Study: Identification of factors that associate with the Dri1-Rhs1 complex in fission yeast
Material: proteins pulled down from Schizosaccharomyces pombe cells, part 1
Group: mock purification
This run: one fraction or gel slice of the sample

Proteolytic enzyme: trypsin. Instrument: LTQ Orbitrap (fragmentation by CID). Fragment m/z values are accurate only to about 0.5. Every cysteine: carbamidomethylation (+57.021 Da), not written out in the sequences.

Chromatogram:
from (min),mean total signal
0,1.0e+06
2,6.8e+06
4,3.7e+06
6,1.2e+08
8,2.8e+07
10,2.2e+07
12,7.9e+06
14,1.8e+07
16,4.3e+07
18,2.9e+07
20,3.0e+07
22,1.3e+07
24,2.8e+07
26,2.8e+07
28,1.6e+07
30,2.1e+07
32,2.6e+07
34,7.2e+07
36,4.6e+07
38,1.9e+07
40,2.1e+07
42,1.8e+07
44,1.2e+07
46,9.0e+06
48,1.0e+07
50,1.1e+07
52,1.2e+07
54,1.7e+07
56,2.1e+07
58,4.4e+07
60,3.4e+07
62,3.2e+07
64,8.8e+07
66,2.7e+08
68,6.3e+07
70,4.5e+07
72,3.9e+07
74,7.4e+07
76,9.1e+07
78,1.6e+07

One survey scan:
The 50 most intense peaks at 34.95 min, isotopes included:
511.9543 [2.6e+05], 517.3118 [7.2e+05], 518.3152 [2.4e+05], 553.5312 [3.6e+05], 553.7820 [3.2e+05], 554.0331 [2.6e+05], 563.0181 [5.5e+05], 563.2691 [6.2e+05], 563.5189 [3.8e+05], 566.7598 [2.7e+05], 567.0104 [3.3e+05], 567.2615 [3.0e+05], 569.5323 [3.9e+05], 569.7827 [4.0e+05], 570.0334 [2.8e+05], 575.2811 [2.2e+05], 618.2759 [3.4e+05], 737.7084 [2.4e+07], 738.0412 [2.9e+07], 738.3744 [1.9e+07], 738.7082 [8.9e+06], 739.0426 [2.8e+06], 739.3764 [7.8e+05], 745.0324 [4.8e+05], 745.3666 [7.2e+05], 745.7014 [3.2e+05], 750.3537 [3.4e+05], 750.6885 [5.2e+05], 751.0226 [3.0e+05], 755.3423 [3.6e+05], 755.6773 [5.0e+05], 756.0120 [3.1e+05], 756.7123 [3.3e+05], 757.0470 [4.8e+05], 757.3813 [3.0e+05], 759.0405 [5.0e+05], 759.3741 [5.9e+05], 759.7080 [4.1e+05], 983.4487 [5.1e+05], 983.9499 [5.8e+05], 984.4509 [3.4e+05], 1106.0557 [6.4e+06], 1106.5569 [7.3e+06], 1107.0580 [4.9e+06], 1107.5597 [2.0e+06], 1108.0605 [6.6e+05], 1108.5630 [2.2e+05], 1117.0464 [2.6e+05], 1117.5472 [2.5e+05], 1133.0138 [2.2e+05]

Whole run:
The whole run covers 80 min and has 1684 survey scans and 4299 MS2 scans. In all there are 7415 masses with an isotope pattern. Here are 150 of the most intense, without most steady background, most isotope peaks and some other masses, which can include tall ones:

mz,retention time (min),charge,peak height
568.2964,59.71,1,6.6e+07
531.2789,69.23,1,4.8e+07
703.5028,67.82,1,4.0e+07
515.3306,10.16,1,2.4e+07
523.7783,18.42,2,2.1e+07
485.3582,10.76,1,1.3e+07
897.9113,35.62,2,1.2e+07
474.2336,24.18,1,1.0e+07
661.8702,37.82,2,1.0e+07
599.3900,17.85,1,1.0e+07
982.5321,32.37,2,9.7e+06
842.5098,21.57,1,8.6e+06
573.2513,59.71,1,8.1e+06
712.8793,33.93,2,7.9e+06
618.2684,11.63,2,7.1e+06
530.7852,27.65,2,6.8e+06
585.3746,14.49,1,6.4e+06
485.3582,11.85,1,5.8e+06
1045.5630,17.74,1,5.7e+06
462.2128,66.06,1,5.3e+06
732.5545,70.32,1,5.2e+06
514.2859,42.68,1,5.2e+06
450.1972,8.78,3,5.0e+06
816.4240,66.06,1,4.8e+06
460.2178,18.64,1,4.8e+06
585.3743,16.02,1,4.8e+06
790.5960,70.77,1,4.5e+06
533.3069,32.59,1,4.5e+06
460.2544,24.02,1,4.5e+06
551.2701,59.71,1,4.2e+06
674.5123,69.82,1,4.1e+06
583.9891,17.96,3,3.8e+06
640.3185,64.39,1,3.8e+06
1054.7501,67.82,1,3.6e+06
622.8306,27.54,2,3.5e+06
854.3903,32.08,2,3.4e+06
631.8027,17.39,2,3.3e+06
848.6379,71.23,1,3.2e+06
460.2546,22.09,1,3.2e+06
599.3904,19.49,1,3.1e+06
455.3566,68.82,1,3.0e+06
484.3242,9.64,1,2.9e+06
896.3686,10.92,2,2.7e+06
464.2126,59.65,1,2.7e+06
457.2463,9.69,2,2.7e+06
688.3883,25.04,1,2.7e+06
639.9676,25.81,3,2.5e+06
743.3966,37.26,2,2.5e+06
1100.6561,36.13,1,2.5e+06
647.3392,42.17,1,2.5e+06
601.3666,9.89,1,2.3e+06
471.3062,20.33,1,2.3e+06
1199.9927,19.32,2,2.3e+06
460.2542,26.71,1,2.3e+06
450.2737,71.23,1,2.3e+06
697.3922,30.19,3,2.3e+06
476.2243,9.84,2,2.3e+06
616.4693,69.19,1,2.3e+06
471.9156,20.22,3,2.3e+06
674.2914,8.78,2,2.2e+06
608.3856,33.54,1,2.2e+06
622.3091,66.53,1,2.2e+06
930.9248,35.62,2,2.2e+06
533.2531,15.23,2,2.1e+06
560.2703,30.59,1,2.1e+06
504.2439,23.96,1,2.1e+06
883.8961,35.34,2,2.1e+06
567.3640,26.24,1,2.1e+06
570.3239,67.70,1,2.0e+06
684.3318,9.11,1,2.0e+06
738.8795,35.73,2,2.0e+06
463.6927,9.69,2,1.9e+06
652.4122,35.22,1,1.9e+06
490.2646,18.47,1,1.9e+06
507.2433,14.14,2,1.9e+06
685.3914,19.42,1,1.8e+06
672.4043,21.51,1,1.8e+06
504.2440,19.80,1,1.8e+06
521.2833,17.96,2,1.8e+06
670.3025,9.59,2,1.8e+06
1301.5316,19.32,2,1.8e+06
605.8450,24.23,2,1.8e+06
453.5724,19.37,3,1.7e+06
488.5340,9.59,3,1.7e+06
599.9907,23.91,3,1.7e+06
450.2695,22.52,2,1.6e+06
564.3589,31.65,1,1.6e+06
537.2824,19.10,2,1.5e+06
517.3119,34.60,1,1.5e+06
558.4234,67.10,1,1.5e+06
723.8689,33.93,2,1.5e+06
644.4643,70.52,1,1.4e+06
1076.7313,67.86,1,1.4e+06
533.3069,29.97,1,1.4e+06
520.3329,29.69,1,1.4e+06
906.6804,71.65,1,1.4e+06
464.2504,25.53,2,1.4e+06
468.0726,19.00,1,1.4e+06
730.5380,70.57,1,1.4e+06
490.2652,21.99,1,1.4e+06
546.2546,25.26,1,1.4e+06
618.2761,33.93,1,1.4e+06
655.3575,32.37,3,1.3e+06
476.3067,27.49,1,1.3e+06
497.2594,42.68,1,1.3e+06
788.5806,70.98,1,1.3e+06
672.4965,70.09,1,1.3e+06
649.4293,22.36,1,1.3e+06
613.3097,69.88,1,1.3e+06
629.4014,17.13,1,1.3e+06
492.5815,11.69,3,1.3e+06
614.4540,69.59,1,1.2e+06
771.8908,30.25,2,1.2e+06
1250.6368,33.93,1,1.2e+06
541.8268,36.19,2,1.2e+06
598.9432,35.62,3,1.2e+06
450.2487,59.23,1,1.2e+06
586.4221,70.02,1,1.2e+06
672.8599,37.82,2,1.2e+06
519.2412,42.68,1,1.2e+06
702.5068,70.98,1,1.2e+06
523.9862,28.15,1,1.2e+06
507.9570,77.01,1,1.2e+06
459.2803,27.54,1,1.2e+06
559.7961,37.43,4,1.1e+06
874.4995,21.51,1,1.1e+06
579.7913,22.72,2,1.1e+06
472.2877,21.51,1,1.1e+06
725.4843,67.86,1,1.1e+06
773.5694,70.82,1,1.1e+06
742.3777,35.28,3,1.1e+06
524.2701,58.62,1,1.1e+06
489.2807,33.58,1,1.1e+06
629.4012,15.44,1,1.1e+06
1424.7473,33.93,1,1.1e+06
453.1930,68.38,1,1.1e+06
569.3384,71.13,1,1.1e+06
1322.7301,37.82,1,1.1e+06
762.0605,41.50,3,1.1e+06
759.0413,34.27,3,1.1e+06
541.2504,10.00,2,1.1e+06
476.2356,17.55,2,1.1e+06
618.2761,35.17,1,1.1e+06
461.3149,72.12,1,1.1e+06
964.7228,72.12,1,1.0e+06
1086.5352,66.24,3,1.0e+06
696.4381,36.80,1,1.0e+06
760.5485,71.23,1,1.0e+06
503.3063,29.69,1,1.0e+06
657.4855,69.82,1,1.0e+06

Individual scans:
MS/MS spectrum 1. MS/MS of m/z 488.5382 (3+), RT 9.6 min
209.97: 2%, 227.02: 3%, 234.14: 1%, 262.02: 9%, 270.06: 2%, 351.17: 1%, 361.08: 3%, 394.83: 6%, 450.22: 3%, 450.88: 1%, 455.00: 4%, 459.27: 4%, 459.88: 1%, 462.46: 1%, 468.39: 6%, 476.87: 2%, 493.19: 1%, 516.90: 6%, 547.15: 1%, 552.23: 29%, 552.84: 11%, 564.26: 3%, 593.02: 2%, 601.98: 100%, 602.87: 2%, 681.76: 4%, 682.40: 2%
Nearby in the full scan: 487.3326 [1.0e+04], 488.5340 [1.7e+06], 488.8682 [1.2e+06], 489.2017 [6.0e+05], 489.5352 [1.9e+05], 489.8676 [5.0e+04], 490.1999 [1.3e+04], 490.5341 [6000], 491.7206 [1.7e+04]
Putative IDs:
1) TCVADESHAGCEK (prob. 99%)
Source protein: Albumin (ALB, P02769, Bos taurus), a common contaminant
Identified fragments:
209.97: 2% none, 227.02: 3% none, 234.14: 1% none, 262.02: 9% b2, 270.06: 2% none, 351.17: 1% none, 361.08: 3% b3, 394.83: 6% y7++, 450.22: 3% none, 450.88: 1% none, 455.00: 4% y12+++, 459.27: 4% y8++, 459.88: 1% none, 462.46: 1% none, 468.39: 6% none, 476.87: 2% none, 493.19: 1% none, 516.90: 6% y9++, 547.15: 1% none, 552.23: 29% y10++, 552.84: 11% none, 564.26: 3% y5, 593.02: 2% none, 601.98: 100% y11++, 602.87: 2% none, 681.76: 4% y12++, 682.40: 2% none

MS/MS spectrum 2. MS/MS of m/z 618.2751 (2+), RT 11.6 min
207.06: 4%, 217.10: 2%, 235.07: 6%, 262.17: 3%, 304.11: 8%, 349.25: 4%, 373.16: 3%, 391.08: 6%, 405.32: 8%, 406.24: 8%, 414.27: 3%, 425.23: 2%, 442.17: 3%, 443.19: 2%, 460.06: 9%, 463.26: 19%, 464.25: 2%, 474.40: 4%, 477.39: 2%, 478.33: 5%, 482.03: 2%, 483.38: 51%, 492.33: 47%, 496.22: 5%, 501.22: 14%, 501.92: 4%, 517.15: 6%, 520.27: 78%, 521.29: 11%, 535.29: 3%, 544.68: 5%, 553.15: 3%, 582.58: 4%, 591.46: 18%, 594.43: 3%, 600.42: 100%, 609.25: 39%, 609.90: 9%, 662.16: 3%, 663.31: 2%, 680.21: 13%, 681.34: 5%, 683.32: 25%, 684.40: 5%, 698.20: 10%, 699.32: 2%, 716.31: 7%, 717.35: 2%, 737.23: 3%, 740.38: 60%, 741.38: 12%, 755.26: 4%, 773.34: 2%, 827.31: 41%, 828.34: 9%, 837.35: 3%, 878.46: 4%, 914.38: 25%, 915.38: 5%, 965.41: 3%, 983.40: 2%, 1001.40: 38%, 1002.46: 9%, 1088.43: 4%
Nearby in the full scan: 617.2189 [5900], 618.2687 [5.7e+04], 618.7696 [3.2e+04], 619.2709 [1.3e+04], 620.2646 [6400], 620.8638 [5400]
Putative IDs:
1) FSSSSGYGGGSSR (prob. 90%)
Source protein: Keratin, type I cytoskeletal 9 (KRT9, P35527, Homo sapiens) (or a close relative), a common contaminant
Identified fragments:
207.06: 4% a2, 217.10: 2% b2-H2O, 235.07: 6% b2, 262.17: 3% y2, 304.11: 8% b3-H2O, 349.25: 4% y3, 373.16: 3% none, 391.08: 6% b4-H2O, 405.32: 8% none, 406.24: 8% y4, 414.27: 3% y9++, 425.23: 2% none, 442.17: 3% none, 443.19: 2% none, 460.06: 9% none, 463.26: 19% y5, 464.25: 2% y5 isotope, 474.40: 4% none, 477.39: 2% none, 478.33: 5% b5-H2O, 482.03: 2% none, 483.38: 51% none, 492.33: 47% y11-H2O++, 496.22: 5% b5, 501.22: 14% y11++, 501.92: 4% none, 517.15: 6% none, 520.27: 78% y6, 521.29: 11% y6 isotope, 535.29: 3% b6-H2O, 544.68: 5% none, 553.15: 3% b6, 582.58: 4% none, 591.46: 18% none, 594.43: 3% none, 600.42: 100% none, 609.25: 39% p-H2O++, 609.90: 9% none, 662.16: 3% none, 663.31: 2% none, 680.21: 13% none, 681.34: 5% none, 683.32: 25% y7, 684.40: 5% y7 isotope, 698.20: 10% b7-H2O, 699.32: 2% b7-H2O isotope, 716.31: 7% b7, 717.35: 2% b7 isotope, 737.23: 3% none, 740.38: 60% y8, 741.38: 12% y8 isotope, 755.26: 4% b8-H2O, 773.34: 2% b8, 827.31: 41% y9, 828.34: 9% y9 isotope, 837.35: 3% none, 878.46: 4% none, 914.38: 25% y10, 915.38: 5% y10 isotope, 965.41: 3% none, 983.40: 2% y11-H2O, 1001.40: 38% y11, 1002.46: 9% y11 isotope, 1088.43: 4% y12

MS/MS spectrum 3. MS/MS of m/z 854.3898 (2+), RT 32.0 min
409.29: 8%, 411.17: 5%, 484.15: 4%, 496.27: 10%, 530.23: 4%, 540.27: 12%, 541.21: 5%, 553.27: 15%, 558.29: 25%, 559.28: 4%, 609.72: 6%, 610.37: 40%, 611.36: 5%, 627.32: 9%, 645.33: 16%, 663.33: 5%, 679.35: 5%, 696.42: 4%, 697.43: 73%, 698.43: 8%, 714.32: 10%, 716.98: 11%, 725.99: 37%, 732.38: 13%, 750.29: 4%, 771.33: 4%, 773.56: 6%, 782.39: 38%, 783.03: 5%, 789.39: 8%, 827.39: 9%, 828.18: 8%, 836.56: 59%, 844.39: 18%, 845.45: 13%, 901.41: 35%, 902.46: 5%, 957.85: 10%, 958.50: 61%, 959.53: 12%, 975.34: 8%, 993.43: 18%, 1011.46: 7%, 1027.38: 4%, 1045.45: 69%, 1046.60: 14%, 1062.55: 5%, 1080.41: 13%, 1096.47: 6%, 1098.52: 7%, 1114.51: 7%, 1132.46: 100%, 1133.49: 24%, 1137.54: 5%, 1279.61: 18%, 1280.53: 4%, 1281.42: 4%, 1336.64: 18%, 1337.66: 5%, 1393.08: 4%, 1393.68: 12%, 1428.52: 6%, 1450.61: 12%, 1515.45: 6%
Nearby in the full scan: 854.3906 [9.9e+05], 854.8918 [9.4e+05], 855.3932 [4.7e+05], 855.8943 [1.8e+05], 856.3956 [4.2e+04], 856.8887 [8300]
Putative IDs:
1) GSLGGGFSSGGFSGGSFSR (prob. 99%)
Source protein: Keratin, type I cytoskeletal 10 (KRT10, P13645, Homo sapiens) (or a close relative), a common contaminant
Identified fragments:
409.29: 8% y3, 411.17: 5% b6-H2O, 484.15: 4% none, 496.27: 10% y4, 530.23: 4% none, 540.27: 12% none, 541.21: 5% none, 553.27: 15% y5, 558.29: 25% b7-H2O, 559.28: 4% none, 609.72: 6% none, 610.37: 40% y6, 611.36: 5% y6 isotope, 627.32: 9% none, 645.33: 16% b8-H2O, 663.33: 5% b8, 679.35: 5% y7-H2O, 696.42: 4% none, 697.43: 73% y7 or y15++, 698.43: 8% none, 714.32: 10% none, 716.98: 11% y16-H2O++, 725.99: 37% y16++, 732.38: 13% b9-H2O, 750.29: 4% b9, 771.33: 4% none, 773.56: 6% none, 782.39: 38% y17++, 783.03: 5% none, 789.39: 8% b10-H2O, 827.39: 9% y8-NH3, 828.18: 8% none, 836.56: 59% none, 844.39: 18% y8, 845.45: 13% none, 901.41: 35% y9, 902.46: 5% y9 isotope, 957.85: 10% none, 958.50: 61% y10, 959.53: 12% y10 isotope, 975.34: 8% none, 993.43: 18% b12-H2O, 1011.46: 7% b12, 1027.38: 4% y11-H2O, 1045.45: 69% y11, 1046.60: 14% y11 isotope, 1062.55: 5% none, 1080.41: 13% b13-H2O, 1096.47: 6% none, 1098.52: 7% b13, 1114.51: 7% y12-H2O, 1132.46: 100% y12, 1133.49: 24% y12 isotope, 1137.54: 5% b14-H2O, 1279.61: 18% y13, 1280.53: 4% y13 isotope, 1281.42: 4% none, 1336.64: 18% y14, 1337.66: 5% y14 isotope, 1393.08: 4% none, 1393.68: 12% y15, 1428.52: 6% none, 1450.61: 12% y16, 1515.45: 6% none

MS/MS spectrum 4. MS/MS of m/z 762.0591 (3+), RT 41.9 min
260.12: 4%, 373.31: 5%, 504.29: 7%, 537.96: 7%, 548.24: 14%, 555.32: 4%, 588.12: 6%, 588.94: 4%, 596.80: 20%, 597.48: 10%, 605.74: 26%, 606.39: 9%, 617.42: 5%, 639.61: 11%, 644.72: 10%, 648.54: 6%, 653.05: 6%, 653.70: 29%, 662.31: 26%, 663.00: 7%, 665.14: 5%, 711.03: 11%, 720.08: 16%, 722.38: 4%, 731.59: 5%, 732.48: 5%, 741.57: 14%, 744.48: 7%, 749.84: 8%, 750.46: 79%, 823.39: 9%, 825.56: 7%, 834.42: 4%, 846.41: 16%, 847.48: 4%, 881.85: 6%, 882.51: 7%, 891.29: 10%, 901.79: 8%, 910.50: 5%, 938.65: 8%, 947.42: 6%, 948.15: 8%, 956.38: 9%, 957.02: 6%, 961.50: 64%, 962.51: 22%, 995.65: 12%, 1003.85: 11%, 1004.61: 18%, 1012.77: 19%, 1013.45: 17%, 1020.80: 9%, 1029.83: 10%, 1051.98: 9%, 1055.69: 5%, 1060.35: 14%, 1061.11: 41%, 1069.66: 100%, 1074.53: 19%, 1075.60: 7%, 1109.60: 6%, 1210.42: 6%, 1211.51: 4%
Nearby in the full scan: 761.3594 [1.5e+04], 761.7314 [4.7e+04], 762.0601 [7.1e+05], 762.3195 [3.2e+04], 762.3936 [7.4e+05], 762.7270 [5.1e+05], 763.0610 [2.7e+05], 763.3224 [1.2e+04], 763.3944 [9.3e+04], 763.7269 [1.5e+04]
Putative IDs:
1) IITHPNFN[+0.9840]GNTLDNDIMLIK (prob. 95%)
Source protein: Trypsin (P00761, Sus scrofa), a common contaminant
Identified fragments:
260.12: 4% y2, 373.31: 5% y3, 504.29: 7% y4, 537.96: 7% y9++, 548.24: 14% none, 555.32: 4% b10++, 588.12: 6% none, 588.94: 4% none, 596.80: 20% b11-H2O++, 597.48: 10% none, 605.74: 26% b11++, 606.39: 9% none, 617.42: 5% y5, 639.61: 11% none, 644.72: 10% none, 648.54: 6% none, 653.05: 6% none, 653.70: 29% none, 662.31: 26% b12++, 663.00: 7% none, 665.14: 5% none, 711.03: 11% b13-H2O++, 720.08: 16% b13++, 722.38: 4% y13-H2O++, 731.59: 5% y13++, 732.48: 5% y6, 741.57: 14% none, 744.48: 7% none, 749.84: 8% none, 750.46: 79% none, 823.39: 9% b7, 825.56: 7% none, 834.42: 4% b15++, 846.41: 16% y7, 847.48: 4% y7 isotope, 881.85: 6% none, 882.51: 7% none, 891.29: 10% b16++, 901.79: 8% none, 910.50: 5% none, 938.65: 8% b8, 947.42: 6% b17-H2O++, 948.15: 8% none, 956.38: 9% b17++, 957.02: 6% none, 961.50: 64% y8, 962.51: 22% y8 isotope, 995.65: 12% b9, 1003.85: 11% none, 1004.61: 18% none, 1012.77: 19% none, 1013.45: 17% b18++, 1020.80: 9% none, 1029.83: 10% y18++, 1051.98: 9% none, 1055.69: 5% none, 1060.35: 14% none, 1061.11: 41% none, 1069.66: 100% b19++, 1074.53: 19% y9, 1075.60: 7% y9 isotope, 1109.60: 6% b10, 1210.42: 6% b11, 1211.51: 4% b11 isotope

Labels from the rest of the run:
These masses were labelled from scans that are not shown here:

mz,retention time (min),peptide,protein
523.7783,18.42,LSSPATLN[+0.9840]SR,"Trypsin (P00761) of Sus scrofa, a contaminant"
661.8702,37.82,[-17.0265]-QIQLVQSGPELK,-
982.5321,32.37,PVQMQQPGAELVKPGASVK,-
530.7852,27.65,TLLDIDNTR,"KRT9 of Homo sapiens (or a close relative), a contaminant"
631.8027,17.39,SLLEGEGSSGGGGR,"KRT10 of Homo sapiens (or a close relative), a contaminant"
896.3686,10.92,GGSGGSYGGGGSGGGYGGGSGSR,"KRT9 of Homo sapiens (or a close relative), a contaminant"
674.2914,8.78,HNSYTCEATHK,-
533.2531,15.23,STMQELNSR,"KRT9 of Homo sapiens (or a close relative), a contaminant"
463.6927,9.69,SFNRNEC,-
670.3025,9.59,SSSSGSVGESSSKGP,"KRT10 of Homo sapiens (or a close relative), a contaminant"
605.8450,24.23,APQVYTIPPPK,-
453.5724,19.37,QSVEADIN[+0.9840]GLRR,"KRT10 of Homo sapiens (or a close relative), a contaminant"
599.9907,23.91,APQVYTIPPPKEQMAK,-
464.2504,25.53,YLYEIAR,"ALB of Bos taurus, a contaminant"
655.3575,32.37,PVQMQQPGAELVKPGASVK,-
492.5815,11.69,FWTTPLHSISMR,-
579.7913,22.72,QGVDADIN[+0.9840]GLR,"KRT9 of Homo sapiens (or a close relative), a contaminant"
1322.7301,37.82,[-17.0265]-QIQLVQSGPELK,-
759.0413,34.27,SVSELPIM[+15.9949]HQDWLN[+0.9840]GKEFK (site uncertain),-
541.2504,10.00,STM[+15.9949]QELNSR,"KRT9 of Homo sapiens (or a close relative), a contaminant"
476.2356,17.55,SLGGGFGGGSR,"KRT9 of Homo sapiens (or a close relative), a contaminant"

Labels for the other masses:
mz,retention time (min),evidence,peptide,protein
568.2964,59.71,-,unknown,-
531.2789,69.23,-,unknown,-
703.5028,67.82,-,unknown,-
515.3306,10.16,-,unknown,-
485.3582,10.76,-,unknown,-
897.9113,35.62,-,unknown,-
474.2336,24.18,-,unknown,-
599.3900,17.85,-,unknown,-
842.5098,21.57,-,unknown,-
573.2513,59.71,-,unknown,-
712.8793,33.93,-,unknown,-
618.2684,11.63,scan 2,FSSSSGYGGGSSR,"KRT9 of Homo sapiens (or a close relative), a contaminant"
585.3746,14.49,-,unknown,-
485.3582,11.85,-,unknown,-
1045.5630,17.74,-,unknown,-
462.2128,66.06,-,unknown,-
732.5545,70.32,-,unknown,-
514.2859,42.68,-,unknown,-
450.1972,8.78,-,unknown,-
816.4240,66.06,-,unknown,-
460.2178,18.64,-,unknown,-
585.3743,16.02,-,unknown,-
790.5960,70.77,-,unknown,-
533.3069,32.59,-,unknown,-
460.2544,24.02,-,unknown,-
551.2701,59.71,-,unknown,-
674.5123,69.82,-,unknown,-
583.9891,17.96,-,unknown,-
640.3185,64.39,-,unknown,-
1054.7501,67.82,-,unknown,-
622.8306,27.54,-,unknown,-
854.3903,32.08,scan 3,GSLGGGFSSGGFSGGSFSR,"KRT10 of Homo sapiens (or a close relative), a contaminant"
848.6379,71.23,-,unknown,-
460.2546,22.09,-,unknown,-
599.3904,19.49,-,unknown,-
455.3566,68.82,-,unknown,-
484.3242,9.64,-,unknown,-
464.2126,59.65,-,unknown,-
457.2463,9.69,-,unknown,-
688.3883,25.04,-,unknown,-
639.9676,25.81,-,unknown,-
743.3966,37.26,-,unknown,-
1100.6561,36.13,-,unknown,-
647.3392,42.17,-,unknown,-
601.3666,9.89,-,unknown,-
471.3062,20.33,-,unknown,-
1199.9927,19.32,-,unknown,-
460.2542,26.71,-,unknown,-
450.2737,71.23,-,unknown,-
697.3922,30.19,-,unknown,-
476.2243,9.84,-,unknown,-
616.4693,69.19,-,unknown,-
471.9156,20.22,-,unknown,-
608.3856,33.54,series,"probably a PEG-type polymer or detergent, in a series 44.026 Da apart in neutral mass",-
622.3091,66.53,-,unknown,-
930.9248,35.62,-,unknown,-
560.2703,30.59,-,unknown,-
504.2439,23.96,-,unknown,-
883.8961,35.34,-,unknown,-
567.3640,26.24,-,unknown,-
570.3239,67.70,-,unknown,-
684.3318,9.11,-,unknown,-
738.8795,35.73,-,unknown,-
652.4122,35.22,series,"probably a PEG-type polymer or detergent, in a series 44.026 Da apart in neutral mass",-
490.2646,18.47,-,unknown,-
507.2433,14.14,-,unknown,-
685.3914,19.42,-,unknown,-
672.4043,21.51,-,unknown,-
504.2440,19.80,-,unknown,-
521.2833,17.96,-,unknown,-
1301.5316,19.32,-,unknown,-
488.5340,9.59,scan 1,TCVADESHAGCEK,"ALB of Bos taurus, a contaminant"
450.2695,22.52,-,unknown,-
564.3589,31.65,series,"probably a PEG-type polymer or detergent, in a series 44.026 Da apart in neutral mass",-
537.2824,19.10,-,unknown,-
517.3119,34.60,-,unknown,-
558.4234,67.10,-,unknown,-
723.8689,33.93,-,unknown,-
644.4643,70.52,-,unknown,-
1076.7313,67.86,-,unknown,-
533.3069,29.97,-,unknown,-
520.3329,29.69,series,"probably a PEG-type polymer or detergent, in a series 44.026 Da apart in neutral mass",-
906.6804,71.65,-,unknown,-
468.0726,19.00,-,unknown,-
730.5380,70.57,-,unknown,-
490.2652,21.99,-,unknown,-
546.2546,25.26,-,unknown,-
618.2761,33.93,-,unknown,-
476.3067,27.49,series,"probably a PEG-type polymer or detergent, in a series 44.026 Da apart in neutral mass",-
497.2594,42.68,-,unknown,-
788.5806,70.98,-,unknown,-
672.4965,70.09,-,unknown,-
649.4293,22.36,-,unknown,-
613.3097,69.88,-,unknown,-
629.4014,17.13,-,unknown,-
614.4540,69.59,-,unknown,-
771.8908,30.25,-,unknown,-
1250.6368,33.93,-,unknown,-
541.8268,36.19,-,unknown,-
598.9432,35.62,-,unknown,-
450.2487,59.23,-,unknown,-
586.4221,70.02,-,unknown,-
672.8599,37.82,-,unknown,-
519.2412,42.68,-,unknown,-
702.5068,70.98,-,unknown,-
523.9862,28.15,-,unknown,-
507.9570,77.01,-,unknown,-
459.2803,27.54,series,"probably a PEG-type polymer or detergent, in a series 44.026 Da apart in neutral mass",-
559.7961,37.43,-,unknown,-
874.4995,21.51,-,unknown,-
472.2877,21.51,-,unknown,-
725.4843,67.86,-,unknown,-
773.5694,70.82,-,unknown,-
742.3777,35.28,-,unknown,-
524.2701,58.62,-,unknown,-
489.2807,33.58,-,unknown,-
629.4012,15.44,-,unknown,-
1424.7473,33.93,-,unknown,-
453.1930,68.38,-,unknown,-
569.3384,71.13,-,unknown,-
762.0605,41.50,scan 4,IITHPNFN[+0.9840]GNTLDNDIMLIK,"Trypsin (P00761) of Sus scrofa, a contaminant"
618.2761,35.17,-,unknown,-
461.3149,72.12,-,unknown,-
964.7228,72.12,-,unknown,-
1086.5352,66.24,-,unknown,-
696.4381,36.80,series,"probably a PEG-type polymer or detergent, in a series 44.026 Da apart in neutral mass",-
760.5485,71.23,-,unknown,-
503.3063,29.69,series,"probably a PEG-type polymer or detergent, in a series 44.026 Da apart in neutral mass",-
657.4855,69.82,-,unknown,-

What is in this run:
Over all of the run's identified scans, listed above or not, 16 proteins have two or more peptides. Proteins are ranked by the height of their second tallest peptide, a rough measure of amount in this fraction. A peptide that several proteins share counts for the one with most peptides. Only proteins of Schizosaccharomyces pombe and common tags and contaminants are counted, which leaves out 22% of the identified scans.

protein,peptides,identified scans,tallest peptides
"Trypsin (P00761, Sus scrofa), a common contaminant",11,69,1.2e+08 2.4e+07 1.1e+06
"Keratin, type II cytoskeletal 1 (KRT1, P04264, Homo sapiens), a common contaminant",47,114,1.7e+07 1.4e+07 9.3e+06
"Keratin, type I cytoskeletal 9 (KRT9, P35527, Homo sapiens), a common contaminant",27,62,1.6e+07 7.1e+06 6.8e+06
"Keratin, type I cytoskeletal 10 (KRT10, P13645, Homo sapiens), a common contaminant",31,54,7.3e+06 3.4e+06 3.3e+06
"Albumin (ALB, P02769, Bos taurus), a common contaminant",32,65,4.1e+06 3.0e+06 3.0e+06
"Keratin, type II cytoskeletal 2 epidermal (KRT2, P35908, Homo sapiens), a common contaminant",32,42,3.4e+06 2.7e+06 1.4e+06
"Keratin, type I cytoskeletal 14 (KRT14, P02533, Homo sapiens), a common contaminant",11,13,1.0e+06 9.6e+05 9.5e+05
"Hornerin (HRNR, Q86YZ3, Homo sapiens), a common contaminant",19,26,1.5e+06 9.5e+05 5.1e+05
"Keratin, type II cytoskeletal 5 (KRT5, P13647, Homo sapiens), a common contaminant",8,9,7.7e+05 6.6e+05 6.0e+05
"Keratin, type II cytoskeletal 6A (KRT6A, P02538, Homo sapiens), a common contaminant",16,20,1.0e+06 6.1e+05 4.8e+05
"Keratin, type I cytoskeletal 17 (KRT17, Q04695, Homo sapiens), a common contaminant",3,3,2.5e+05 2.4e+05 2.2e+05
"Keratin, type I cytoskeletal 16 (KRT16, P08779, Homo sapiens), a common contaminant",9,9,6.8e+05 2.0e+05 1.9e+05
"Dermcidin (DCD, P81605, Homo sapiens), a common contaminant",2,2,1.5e+05 8.4e+04
"Filaggrin-2 (FLG2, Q5D862, Homo sapiens), a common contaminant",2,2,2.6e+05 8.4e+04
"Small ribosomal subunit protein eS17A (rps1701, O42984)",2,2,1.5e+05 6.7e+04
"Desmoglein-1 (DSG1, Q02413, Homo sapiens), a common contaminant",2,2,8.3e+04 5.4e+04